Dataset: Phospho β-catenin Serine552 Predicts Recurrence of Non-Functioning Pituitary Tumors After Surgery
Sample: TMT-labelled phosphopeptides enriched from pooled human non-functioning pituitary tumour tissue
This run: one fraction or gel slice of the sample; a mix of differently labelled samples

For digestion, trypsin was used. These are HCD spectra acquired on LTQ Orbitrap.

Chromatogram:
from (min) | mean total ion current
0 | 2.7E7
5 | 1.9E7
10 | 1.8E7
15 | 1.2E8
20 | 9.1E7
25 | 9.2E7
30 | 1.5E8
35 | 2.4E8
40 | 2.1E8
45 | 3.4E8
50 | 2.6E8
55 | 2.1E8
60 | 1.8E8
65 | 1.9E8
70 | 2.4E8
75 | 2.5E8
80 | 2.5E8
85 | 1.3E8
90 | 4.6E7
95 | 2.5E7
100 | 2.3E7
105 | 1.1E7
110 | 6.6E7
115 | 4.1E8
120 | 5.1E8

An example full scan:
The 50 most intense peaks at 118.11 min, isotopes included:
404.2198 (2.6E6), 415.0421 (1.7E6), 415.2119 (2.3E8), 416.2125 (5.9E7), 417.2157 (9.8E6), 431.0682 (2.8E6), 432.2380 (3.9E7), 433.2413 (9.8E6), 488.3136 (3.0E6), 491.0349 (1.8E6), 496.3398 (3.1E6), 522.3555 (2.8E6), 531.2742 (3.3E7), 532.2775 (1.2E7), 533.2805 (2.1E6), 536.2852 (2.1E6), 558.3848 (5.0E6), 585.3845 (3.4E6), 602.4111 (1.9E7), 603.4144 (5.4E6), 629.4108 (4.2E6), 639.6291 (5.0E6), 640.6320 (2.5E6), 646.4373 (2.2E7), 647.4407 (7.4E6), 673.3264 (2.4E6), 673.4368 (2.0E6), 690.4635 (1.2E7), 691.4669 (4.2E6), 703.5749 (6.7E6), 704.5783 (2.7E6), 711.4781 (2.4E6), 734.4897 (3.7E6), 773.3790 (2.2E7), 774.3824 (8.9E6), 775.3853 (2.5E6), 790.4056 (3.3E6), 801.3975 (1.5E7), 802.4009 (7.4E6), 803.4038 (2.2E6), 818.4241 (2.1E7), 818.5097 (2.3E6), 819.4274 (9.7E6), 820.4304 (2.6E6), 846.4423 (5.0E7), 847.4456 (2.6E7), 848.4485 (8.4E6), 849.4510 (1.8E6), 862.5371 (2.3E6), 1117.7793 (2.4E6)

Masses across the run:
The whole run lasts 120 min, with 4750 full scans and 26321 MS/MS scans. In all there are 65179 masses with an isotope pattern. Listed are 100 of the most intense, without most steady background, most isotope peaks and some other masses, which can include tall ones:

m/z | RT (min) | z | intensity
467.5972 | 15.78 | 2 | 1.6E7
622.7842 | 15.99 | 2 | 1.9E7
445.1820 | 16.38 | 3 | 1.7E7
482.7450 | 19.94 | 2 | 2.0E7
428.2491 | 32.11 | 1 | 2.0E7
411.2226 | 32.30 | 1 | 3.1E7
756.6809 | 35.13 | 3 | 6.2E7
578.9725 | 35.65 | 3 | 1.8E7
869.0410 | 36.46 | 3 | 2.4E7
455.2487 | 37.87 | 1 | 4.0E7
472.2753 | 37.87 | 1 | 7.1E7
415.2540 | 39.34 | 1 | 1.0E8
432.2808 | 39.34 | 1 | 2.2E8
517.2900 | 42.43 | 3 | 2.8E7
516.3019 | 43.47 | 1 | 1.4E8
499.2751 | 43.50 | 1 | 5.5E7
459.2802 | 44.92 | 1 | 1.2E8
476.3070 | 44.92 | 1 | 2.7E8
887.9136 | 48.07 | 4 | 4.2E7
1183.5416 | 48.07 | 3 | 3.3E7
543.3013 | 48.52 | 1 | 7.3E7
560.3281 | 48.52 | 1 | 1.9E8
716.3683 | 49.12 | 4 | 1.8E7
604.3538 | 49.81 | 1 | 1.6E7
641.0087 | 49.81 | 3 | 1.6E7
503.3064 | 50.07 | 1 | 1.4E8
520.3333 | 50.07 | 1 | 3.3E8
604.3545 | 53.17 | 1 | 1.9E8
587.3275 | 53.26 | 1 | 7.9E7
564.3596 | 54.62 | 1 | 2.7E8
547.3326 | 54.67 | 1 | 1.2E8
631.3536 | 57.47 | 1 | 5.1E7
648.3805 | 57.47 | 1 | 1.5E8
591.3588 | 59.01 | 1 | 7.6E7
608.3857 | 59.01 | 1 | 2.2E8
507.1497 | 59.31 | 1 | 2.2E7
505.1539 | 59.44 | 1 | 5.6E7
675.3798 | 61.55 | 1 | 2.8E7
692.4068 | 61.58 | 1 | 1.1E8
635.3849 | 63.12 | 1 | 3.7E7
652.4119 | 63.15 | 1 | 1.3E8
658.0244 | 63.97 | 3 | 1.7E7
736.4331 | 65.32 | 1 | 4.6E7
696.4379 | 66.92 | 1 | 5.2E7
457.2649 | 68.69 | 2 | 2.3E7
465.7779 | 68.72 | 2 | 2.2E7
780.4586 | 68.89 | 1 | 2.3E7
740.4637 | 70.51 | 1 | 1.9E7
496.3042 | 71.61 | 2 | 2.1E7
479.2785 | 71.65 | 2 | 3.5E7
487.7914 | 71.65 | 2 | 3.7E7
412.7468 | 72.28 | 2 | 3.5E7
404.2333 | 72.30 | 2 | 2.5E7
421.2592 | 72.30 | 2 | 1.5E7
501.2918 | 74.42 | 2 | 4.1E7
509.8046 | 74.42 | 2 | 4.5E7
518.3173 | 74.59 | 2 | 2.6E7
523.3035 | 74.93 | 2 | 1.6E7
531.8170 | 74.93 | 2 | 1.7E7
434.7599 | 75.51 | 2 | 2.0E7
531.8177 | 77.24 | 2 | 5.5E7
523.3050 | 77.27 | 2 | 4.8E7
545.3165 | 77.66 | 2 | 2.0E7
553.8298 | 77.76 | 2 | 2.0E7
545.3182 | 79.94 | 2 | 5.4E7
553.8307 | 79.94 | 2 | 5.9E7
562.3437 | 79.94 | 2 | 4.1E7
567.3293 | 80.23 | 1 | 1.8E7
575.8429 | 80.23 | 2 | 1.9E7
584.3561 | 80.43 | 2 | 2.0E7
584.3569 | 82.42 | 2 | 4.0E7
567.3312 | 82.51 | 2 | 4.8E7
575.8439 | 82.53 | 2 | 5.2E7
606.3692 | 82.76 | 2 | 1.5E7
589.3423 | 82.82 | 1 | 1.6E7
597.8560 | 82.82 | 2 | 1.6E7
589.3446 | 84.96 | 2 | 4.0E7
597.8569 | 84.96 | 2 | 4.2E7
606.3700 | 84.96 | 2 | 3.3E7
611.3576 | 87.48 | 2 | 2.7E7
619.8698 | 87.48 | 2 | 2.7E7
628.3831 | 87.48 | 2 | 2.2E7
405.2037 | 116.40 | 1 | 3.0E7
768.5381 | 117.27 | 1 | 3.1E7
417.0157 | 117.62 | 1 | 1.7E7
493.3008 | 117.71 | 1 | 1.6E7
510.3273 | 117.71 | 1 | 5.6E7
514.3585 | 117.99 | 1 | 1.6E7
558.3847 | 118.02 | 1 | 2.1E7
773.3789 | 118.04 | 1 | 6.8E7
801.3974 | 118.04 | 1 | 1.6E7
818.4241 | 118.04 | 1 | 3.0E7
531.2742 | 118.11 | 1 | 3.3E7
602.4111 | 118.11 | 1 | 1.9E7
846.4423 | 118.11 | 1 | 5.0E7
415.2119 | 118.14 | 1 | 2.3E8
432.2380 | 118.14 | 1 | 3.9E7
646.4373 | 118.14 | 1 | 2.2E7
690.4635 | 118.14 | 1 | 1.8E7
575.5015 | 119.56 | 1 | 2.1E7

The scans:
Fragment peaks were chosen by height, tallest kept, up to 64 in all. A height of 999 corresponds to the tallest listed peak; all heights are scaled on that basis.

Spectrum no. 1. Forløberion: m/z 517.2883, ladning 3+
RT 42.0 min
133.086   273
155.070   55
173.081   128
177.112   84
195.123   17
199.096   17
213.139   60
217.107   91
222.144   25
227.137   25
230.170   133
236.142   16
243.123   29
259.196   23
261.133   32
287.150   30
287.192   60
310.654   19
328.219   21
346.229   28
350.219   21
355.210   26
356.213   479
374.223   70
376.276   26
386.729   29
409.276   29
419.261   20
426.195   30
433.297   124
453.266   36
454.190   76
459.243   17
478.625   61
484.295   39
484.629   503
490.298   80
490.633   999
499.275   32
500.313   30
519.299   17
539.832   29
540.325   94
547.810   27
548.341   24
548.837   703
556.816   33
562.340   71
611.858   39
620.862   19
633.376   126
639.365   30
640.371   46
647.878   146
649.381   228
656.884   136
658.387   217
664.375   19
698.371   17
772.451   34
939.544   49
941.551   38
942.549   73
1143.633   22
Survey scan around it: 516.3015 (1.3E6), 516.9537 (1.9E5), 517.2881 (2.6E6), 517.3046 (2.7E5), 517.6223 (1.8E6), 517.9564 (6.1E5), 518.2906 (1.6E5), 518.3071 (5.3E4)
Marked peaks: cleaved tag (230.170), a1 (259.196), b1 (287.192), b2-H3PO4 (356.213), y1 (376.276), y5-NH3^2+ (386.729), a2 (426.195), y2 (433.297), b3-H3PO4 (453.266), b2 (454.190), b6^2+ (459.243), p-H3PO4^3+ (484.629), y7^2+ (500.313), y8-H2O^2+ (539.832), y8-NH3^2+ (540.325), y8^2+ (548.837), y3 (562.340), y4 (633.376), int PPLRAE (664.375), y5-NH3 (772.451)
What it could be:
- (+229.16)-GS(+79.97)PPLRAEGK(+229.16): very strong, 99%
From: Ganglioside-induced differentiation-associated protein 1 (GDAP1, Q8TB36)

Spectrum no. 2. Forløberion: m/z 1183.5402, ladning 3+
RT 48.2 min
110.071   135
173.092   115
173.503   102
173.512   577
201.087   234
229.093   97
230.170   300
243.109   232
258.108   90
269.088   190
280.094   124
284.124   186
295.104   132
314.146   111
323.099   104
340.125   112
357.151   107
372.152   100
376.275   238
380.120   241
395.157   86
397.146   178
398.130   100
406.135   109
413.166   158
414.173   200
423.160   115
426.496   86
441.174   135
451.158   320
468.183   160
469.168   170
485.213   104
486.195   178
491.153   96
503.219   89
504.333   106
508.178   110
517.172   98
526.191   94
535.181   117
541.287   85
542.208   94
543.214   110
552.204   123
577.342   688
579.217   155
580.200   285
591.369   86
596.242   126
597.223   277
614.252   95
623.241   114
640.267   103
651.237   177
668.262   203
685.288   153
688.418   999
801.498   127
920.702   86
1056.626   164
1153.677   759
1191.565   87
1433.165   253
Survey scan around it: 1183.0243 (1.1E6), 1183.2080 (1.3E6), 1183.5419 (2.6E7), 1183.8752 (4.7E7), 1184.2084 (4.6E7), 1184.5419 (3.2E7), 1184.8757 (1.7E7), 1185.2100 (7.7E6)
Marked peaks: H immonium (110.071), a2 (173.092), b2 (201.087), int NN (229.093), cleaved tag (230.170), int NQ (243.109), b3 (258.108), int PGE (284.124), int NQA (314.146), int NNQ (357.151), b4 (372.152), y1 (376.275), int PGEE (413.166), int GNNQ (414.173), b5-H2O (468.183), b5-NH3 (469.168), b5 (486.195), y2 (504.333), int PGEEE (542.208), y9^2+ (577.342), y3 (591.369), b6-H2O (596.242), b6-NH3 (597.223), b6 (614.252), b7-NH3 (668.262), b7 (685.288), y4 (688.418), y5 (801.498), y8 (1056.626), y9 (1153.677)
What it could be:
- AEGNNQAPGEEEEEEEEATNTHPPASLPSQK(+229.16): strong, 90%
From: Chromogranin-A (CHGA, P10645)

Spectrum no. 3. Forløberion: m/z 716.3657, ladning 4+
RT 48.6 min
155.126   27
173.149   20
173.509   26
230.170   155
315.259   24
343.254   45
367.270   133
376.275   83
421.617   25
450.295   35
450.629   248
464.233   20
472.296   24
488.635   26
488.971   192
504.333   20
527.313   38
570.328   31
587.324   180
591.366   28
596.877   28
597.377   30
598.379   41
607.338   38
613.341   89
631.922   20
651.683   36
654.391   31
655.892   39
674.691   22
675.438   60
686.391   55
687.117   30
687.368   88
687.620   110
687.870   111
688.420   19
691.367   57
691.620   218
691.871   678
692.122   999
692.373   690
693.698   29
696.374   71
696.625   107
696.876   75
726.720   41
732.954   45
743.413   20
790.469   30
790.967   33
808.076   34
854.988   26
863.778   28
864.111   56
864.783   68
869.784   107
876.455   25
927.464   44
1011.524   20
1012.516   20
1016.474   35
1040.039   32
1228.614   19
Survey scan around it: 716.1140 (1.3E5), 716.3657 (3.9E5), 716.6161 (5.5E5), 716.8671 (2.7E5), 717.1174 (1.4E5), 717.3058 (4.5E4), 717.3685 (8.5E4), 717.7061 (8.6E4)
Marked peaks: cleaved tag (230.170), a1 (315.259), b1 (343.254), y2^2+ (367.270), y1 (376.275), y5^3+ (421.617), y6^3+ (450.629), b2 (472.296), y7^3+ (488.971), y8^3+ (527.313), y9^3+ (570.328), b3 (587.324), y10^3+ (613.341), y5^2+ (631.922), y11^3+ (651.683), y6^2+ (675.438), b4 (686.391), p-H3PO4^4+ (691.871), p-H3PO4^4+ 13C (692.122), p-H3PO4^4+ 13C2 (692.373), y7^2+ (732.954), b5 (743.413), y8^2+ (790.469), y8^2+ 13C (790.967), y9^2+ (854.988), b7-H3PO4 (927.464), y12-H3PO4^2+ (1011.524), b15-H3PO4^2+ (1016.474), y13-H3PO4^2+ (1040.039)
What it could be:
- (+229.16)-IEDVGS(+79.97)DEEDDSGK(+229.16)DK(+229.16)K(+229.16): very strong, 99%
From: Heat shock protein HSP 90-beta (HSP90AB1, P08238) (or a close relative)

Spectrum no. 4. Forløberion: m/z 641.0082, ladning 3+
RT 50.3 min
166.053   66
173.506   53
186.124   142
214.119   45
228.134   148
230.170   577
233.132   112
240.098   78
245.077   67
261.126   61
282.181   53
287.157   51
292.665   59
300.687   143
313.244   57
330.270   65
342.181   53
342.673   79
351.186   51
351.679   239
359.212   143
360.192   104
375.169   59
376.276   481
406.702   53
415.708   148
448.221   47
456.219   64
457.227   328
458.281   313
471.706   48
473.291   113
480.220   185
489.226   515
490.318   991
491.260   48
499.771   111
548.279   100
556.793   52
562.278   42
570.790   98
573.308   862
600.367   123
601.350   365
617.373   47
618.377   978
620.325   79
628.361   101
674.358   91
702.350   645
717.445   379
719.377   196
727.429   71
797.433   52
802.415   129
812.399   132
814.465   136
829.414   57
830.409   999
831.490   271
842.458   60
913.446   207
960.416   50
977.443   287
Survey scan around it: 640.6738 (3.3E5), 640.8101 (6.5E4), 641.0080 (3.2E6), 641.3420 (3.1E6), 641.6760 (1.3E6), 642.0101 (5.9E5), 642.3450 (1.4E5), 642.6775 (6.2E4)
Marked peaks: int NV-CO (186.124), int NV (214.119), int LN (228.134), cleaved tag (230.170), int M(+15.99)L-CO (233.132), int DE (245.077), int M(+15.99)L (261.126), b1 (359.212), int M(+15.99)LN (375.169), y1 (376.276), int NVQN (456.219), b2 (458.281), y2-NH3 (473.291), y2 (490.318), b3 (573.308), y3-H2O (600.367), y3-NH3 (601.350), y3 (618.377), a4 (674.358), b4 (702.350), y4 (717.445), a5 (802.415), b5-H2O (812.399), y5-NH3 (814.465), b5 (830.409), y5 (831.490), b6-CH4SO (913.446), b6-NH3 (960.416), b6 (977.443)
What it could be:
- (+229.16)-EVDEQM(+15.99)LNVQNK(+229.16): very strong, 99%
From: Tubulin beta-4B chain (TUBB4B, P68371) (or a close relative)

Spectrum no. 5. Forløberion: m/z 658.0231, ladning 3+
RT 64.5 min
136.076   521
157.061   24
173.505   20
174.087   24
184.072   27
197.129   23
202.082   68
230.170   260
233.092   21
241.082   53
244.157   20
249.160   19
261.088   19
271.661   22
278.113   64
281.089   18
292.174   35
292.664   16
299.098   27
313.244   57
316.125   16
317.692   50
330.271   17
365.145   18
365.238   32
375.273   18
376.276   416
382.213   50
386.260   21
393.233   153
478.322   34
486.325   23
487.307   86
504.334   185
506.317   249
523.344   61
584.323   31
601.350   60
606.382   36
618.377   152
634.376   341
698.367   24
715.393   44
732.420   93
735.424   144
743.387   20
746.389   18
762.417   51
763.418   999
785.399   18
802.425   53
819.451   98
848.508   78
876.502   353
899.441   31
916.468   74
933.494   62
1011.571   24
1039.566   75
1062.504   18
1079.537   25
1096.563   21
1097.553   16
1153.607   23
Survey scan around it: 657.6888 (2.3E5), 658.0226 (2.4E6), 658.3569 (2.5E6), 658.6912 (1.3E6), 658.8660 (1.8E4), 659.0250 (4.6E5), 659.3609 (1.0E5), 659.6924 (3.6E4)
Marked peaks: Y immonium (136.076), int NS-CO (174.087), int NS-H2O (184.072), int NS (202.082), cleaved tag (230.170), y2-NH3^2+ (244.157), int YN (278.113), int NSN (316.125), int YNS (365.145), a1 (365.238), y1 (376.276), b1 (393.233), a2 (478.322), y2-H2O (486.325), y2-NH3 (487.307), y2 (504.334), b2 (506.317), y3-NH3 (601.350), a3 (606.382), y3 (618.377), b3 (634.376), y4-NH3 (715.393), y4 (732.420), a4 (735.424), b4-NH3 (746.389), b4 (763.418), y5-NH3 (802.425), y5 (819.451), a5 (848.508), b5 (876.502), y6-NH3 (916.468), y6 (933.494), a6 (1011.571), b6 (1039.566), y7-NH3 (1079.537), y7 (1096.563), b7 (1153.607)
What it could be:
- (+229.16)-YLQEIYNSNNQK(+229.16): very strong, 99%
From: Fibrinogen gamma chain (FGG, P02679)

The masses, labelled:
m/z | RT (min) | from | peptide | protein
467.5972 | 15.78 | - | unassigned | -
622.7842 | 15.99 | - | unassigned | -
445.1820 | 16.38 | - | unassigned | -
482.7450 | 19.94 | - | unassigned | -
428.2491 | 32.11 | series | likely an ethoxylated polymer, one of a series 44.026 Da apart in neutral mass | -
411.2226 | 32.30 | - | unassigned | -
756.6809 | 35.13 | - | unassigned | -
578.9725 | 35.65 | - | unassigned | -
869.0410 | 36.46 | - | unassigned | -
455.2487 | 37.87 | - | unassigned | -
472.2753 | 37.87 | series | likely an ethoxylated polymer, one of a series 44.026 Da apart in neutral mass | -
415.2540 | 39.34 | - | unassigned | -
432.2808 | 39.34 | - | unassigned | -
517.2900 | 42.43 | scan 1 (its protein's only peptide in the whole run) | (+229.16)-GS(+79.97)PPLRAEGK(+229.16) | GDAP1 (rests on one peptide)
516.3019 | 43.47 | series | likely an ethoxylated polymer, one of a series 44.026 Da apart in neutral mass | -
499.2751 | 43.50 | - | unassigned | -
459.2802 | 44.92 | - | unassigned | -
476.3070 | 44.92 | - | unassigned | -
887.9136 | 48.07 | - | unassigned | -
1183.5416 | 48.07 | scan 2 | AEGNNQAPGEEEEEEEEATNTHPPASLPSQK(+229.16) | CHGA
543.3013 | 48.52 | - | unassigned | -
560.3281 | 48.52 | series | likely an ethoxylated polymer, one of a series 44.026 Da apart in neutral mass | -
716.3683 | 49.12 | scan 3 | (+229.16)-IEDVGS(+79.97)DEEDDSGK(+229.16)DK(+229.16)K(+229.16) | HSP90AB1 (or a close relative)
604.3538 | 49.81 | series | likely an ethoxylated polymer, one of a series 44.026 Da apart in neutral mass | -
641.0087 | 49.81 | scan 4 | (+229.16)-EVDEQM(+15.99)LNVQNK(+229.16) | TUBB4B (or a close relative)
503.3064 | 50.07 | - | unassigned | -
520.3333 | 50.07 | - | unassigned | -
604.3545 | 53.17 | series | likely an ethoxylated polymer, one of a series 44.026 Da apart in neutral mass | -
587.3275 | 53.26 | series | likely an ethoxylated polymer, one of a series 44.026 Da apart in neutral mass | -
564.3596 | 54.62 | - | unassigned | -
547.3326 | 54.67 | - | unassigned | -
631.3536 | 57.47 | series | likely an ethoxylated polymer, one of a series 44.026 Da apart in neutral mass | -
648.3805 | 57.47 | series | likely an ethoxylated polymer, one of a series 44.026 Da apart in neutral mass | -
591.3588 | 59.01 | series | likely an ethoxylated polymer, one of a series 44.026 Da apart in neutral mass | -
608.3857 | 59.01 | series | likely an ethoxylated polymer, one of a series 44.026 Da apart in neutral mass | -
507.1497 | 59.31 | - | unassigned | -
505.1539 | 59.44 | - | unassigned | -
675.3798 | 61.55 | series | likely an ethoxylated polymer, one of a series 44.026 Da apart in neutral mass | -
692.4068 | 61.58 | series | likely an ethoxylated polymer, one of a series 44.026 Da apart in neutral mass | -
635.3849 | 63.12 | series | likely an ethoxylated polymer, one of a series 44.026 Da apart in neutral mass | -
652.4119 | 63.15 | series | likely an ethoxylated polymer, one of a series 44.026 Da apart in neutral mass | -
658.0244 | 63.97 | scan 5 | (+229.16)-YLQEIYNSNNQK(+229.16) | FGG
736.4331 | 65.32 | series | likely an ethoxylated polymer, one of a series 44.026 Da apart in neutral mass | -
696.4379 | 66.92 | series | likely an ethoxylated polymer, one of a series 44.026 Da apart in neutral mass | -
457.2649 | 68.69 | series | likely an ethoxylated polymer, one of a series 44.026 Da apart in neutral mass | -
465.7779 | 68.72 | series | likely an ethoxylated polymer, one of a series 44.026 Da apart in neutral mass | -
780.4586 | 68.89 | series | likely an ethoxylated polymer, one of a series 44.026 Da apart in neutral mass | -
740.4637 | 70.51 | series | likely an ethoxylated polymer, one of a series 44.026 Da apart in neutral mass | -
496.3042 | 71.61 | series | likely an ethoxylated polymer, one of a series 44.026 Da apart in neutral mass | -
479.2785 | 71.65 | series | likely an ethoxylated polymer, one of a series 44.026 Da apart in neutral mass | -
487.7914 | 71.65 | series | likely an ethoxylated polymer, one of a series 44.026 Da apart in neutral mass | -
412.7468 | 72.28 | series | likely an ethoxylated polymer, one of a series 44.026 Da apart in neutral mass | -
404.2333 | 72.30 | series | likely an ethoxylated polymer, one of a series 44.026 Da apart in neutral mass | -
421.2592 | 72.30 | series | likely an ethoxylated polymer, one of a series 44.026 Da apart in neutral mass | -
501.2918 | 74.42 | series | likely an ethoxylated polymer, one of a series 44.026 Da apart in neutral mass | -
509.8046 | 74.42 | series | likely an ethoxylated polymer, one of a series 44.026 Da apart in neutral mass | -
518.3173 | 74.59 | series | likely an ethoxylated polymer, one of a series 44.026 Da apart in neutral mass | -
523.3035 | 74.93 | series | likely an ethoxylated polymer, one of a series 44.026 Da apart in neutral mass | -
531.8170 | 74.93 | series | likely an ethoxylated polymer, one of a series 44.026 Da apart in neutral mass | -
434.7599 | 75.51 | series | likely an ethoxylated polymer, one of a series 44.026 Da apart in neutral mass | -
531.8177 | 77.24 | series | likely an ethoxylated polymer, one of a series 44.026 Da apart in neutral mass | -
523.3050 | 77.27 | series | likely an ethoxylated polymer, one of a series 44.026 Da apart in neutral mass | -
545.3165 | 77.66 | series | likely an ethoxylated polymer, one of a series 44.026 Da apart in neutral mass | -
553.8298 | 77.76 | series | likely an ethoxylated polymer, one of a series 44.026 Da apart in neutral mass | -
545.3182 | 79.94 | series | likely an ethoxylated polymer, one of a series 44.026 Da apart in neutral mass | -
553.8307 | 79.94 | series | likely an ethoxylated polymer, one of a series 44.026 Da apart in neutral mass | -
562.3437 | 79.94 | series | likely an ethoxylated polymer, one of a series 44.026 Da apart in neutral mass | -
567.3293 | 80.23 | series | likely an ethoxylated polymer, one of a series 44.026 Da apart in neutral mass | -
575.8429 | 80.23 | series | likely an ethoxylated polymer, one of a series 44.026 Da apart in neutral mass | -
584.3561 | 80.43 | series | likely an ethoxylated polymer, one of a series 44.026 Da apart in neutral mass | -
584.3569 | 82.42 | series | likely an ethoxylated polymer, one of a series 44.026 Da apart in neutral mass | -
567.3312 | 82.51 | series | likely an ethoxylated polymer, one of a series 44.026 Da apart in neutral mass | -
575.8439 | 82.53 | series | likely an ethoxylated polymer, one of a series 44.026 Da apart in neutral mass | -
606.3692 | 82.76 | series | likely an ethoxylated polymer, one of a series 44.026 Da apart in neutral mass | -
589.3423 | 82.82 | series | likely an ethoxylated polymer, one of a series 44.026 Da apart in neutral mass | -
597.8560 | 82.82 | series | likely an ethoxylated polymer, one of a series 44.026 Da apart in neutral mass | -
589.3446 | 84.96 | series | likely an ethoxylated polymer, one of a series 44.026 Da apart in neutral mass | -
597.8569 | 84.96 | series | likely an ethoxylated polymer, one of a series 44.026 Da apart in neutral mass | -
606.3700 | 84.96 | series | likely an ethoxylated polymer, one of a series 44.026 Da apart in neutral mass | -
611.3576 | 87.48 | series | likely an ethoxylated polymer, one of a series 44.026 Da apart in neutral mass | -
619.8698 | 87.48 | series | likely an ethoxylated polymer, one of a series 44.026 Da apart in neutral mass | -
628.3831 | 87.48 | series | likely an ethoxylated polymer, one of a series 44.026 Da apart in neutral mass | -
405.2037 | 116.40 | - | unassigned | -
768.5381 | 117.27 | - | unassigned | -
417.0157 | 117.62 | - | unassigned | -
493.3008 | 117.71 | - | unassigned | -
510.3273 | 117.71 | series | likely an ethoxylated polymer, one of a series 44.026 Da apart in neutral mass | -
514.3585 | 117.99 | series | likely an ethoxylated polymer, one of a series 44.026 Da apart in neutral mass | -
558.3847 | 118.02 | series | likely an ethoxylated polymer, one of a series 44.026 Da apart in neutral mass | -
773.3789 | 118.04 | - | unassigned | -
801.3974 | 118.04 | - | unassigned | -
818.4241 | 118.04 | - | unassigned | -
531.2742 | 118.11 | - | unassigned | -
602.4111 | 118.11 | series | likely an ethoxylated polymer, one of a series 44.026 Da apart in neutral mass | -
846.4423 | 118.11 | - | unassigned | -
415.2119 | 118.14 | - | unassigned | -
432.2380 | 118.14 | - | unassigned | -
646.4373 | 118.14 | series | likely an ethoxylated polymer, one of a series 44.026 Da apart in neutral mass | -
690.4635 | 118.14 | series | likely an ethoxylated polymer, one of a series 44.026 Da apart in neutral mass | -
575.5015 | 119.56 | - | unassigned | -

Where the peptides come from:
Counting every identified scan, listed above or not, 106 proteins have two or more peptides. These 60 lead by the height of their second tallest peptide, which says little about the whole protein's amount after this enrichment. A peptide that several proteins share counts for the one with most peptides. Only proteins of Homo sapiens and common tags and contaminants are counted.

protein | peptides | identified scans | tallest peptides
Chromogranin-A (CHGA, P10645) | 10 | 45 | 3.3E7 5.1E6 3.6E6
Fibrinogen gamma chain (FGG, P02679) | 4 | 30 | 1.7E7 4.3E6 2.5E5
Serine/arginine repetitive matrix protein 2 (SRRM2, Q9UQ35) | 13 | 23 | 3.5E6 2.9E6 1.6E6
Serine protease 1 (PRSS1, P00760, Bos taurus), a common contaminant | 4 | 13 | 3.9E6 2.5E6 2.0E6
Secretogranin-1 (CHGB, P05060) | 10 | 28 | 5.6E6 1.9E6 4.1E5
Tubulin alpha-1A chain (TUBA1A, Q71U36) (or a close relative) | 4 | 8 | 8.9E6 1.8E6 3.7E5
Heterogeneous nuclear ribonucleoprotein U-like protein 2 (HNRNPUL2, Q1KMD3) | 3 | 13 | 1.5E6 1.1E6 0
Serine/arginine-rich splicing factor 2 (SRSF2, Q01130) | 3 | 14 | 7.4E6 1.0E6 0
Nuclear ubiquitous casein and cyclin-dependent kinase substrate 1 (NUCKS1, Q9H1E3) | 6 | 13 | 2.1E6 8.8E5 5.1E5
Myosin-11 (MYH11, P35749) | 4 | 15 | 8.9E5 8.7E5 2.8E5
Transitional endoplasmic reticulum ATPase (VCP, P55072) | 9 | 22 | 1.2E7 8.2E5 8.1E5
Histone H2B type 1-D (H2BC5, P58876) (or a close relative) | 3 | 5 | 9.7E5 6.9E5 8.7E4
Albumin (ALB, P02768) | 3 | 6 | 9.6E5 6.0E5 1.4E5
Laminin subunit gamma-1 (LAMC1, P11047) | 4 | 9 | 3.1E6 5.9E5 2.5E5
Small glutamine-rich tetratricopeptide repeat-containing protein alpha (SGTA, O43765) | 2 | 3 | 7.4E5 5.7E5
Myosin-9 (MYH9, P35579) | 3 | 8 | 1.5E6 5.4E5 9.9E4
Serine/arginine repetitive matrix protein 1 (SRRM1, Q8IYB3) | 11 | 19 | 1.6E6 5.1E5 2.7E5
Actin, cytoplasmic 1 (ACTB, P60709) (or a close relative) | 5 | 9 | 1.0E6 5.1E5 9.4E4
Myc box-dependent-interacting protein 1 (BIN1, O00499) | 4 | 8 | 1.9E6 5.0E5 4.7E4
Clusterin (CLU, P10909) | 3 | 8 | 9.4E5 4.2E5 3.6E5
SPARC-like protein 1 (SPARCL1, Q14515) | 2 | 10 | 5.1E5 3.2E5
Neurosecretory protein VGF (VGF, O15240) | 6 | 27 | 1.2E6 3.1E5 2.8E5
Fibrinogen alpha chain (FGA, P02671) | 4 | 6 | 5.2E5 3.0E5 2.9E5
Hemoglobin subunit beta (HBB, P68871) | 5 | 8 | 3.0E5 2.8E5 2.2E5
Hemoglobin subunit alpha (HBA1, P69905) | 4 | 8 | 1.3E6 2.4E5 1.9E5
Bcl-2-associated transcription factor 1 (BCLAF1, Q9NYF8) | 4 | 10 | 6.0E5 2.3E5 2.1E5
Splicing factor, arginine/serine-rich 19 (SCAF1, Q9H7N4) | 3 | 5 | 1.1E6 2.3E5 0
Prelamin-A/C (LMNA, P02545) | 2 | 5 | 4.4E5 2.3E5
Transcription elongation factor A protein-like 3 (TCEAL3, Q969E4) | 2 | 4 | 1.3E6 2.3E5
DNA-dependent protein kinase catalytic subunit (PRKDC, P78527) | 2 | 6 | 1.6E6 2.2E5
14-3-3 protein epsilon (YWHAE, P62258) | 5 | 7 | 1.3E6 2.1E5 1.6E5
Carbonic anhydrase 1 (CA1, P00915) | 3 | 5 | 5.8E6 2.1E5 8.6E4
Ubiquitin-associated protein 2-like (UBAP2L, Q14157) | 2 | 2 | 2.5E5 2.1E5
Kinesin-1 heavy chain (KIF5B, P33176) | 2 | 6 | 4.8E5 1.9E5
Heat shock-related 70 kDa protein 2 (HSPA2, P54652) | 2 | 3 | 1.2E6 1.8E5
Heat shock protein HSP 90-beta (HSP90AB1, P08238) (or a close relative) | 2 | 7 | 1.8E7 1.7E5
Somatotropin (GH1, P01241) | 2 | 2 | 4.2E5 1.7E5
28 kDa heat- and acid-stable phosphoprotein (PDAP1, Q13442) | 2 | 3 | 1.6E5 1.6E5
Polyhomeotic-like protein 3 (PHC3, Q8NDX5) | 2 | 2 | 2.9E5 1.6E5
Ubiquitin-like modifier-activating enzyme 1 (UBA1, P22314) | 2 | 5 | 8.5E5 1.5E5
Collagen alpha-1(I) chain (COL1A1, P02452) | 3 | 3 | 2.0E5 1.5E5 1.0E5
Thimet oligopeptidase (THOP1, P52888) | 2 | 2 | 3.1E5 1.5E5
Tubulin beta-4B chain (TUBB4B, P68371) (or a close relative) | 2 | 35 | 1.6E7 1.4E5
Zinc finger and BTB domain-containing protein 40 (ZBTB40, Q9NUA8) | 2 | 2 | 1.8E5 1.4E5
TP53-binding protein 1 (TP53BP1, Q12888) | 3 | 6 | 7.6E5 1.3E5 0
Heat shock 70 kDa protein 1A (HSPA1A, P0DMV8) | 2 | 4 | 5.5E5 1.3E5
Prothymosin alpha (PTMA, P06454) | 2 | 2 | 5.1E5 1.2E5
MYND-type zinc finger-containing chromatin reader ZMYND8 (ZMYND8, Q9ULU4) | 2 | 2 | 2.9E5 1.2E5
Spectrin alpha chain, non-erythrocytic 1 (SPTAN1, Q13813) | 4 | 9 | 1.8E5 1.1E5 7.9E4
Microtubule-associated protein 1A (MAP1A, P78559) | 3 | 6 | 1.7E5 1.1E5 0
Serotransferrin (TF, P02787) | 3 | 4 | 1.5E5 1.1E5 9.5E4
Acidic leucine-rich nuclear phosphoprotein 32 family member A (ANP32A, P39687) | 2 | 4 | 2.5E6 1.1E5
Apolipoprotein A-IV (APOA4, P06727) | 2 | 3 | 1.4E5 1.1E5
Endoplasmic reticulum chaperone BiP (HSPA5, P11021) | 2 | 2 | 1.5E5 1.1E5
Transport and Golgi organization protein 1 homolog (MIA3, Q5JRA6) | 2 | 6 | 5.9E5 1.0E5
Protein phosphatase 1 regulatory subunit 7 (PPP1R7, Q15435) | 2 | 5 | 4.8E5 1.0E5
Heterogeneous nuclear ribonucleoprotein K (HNRNPK, P61978) | 2 | 7 | 1.5E6 9.8E4
Heat shock protein HSP 90-alpha (HSP90AA1, P07900) | 2 | 5 | 4.4E5 9.7E4
60 kDa heat shock protein, mitochondrial (HSPD1, P10809) | 3 | 10 | 8.8E6 9.2E4 8.7E4
Laminin subunit alpha-2 (LAMA2, P24043) | 2 | 3 | 3.2E5 8.7E4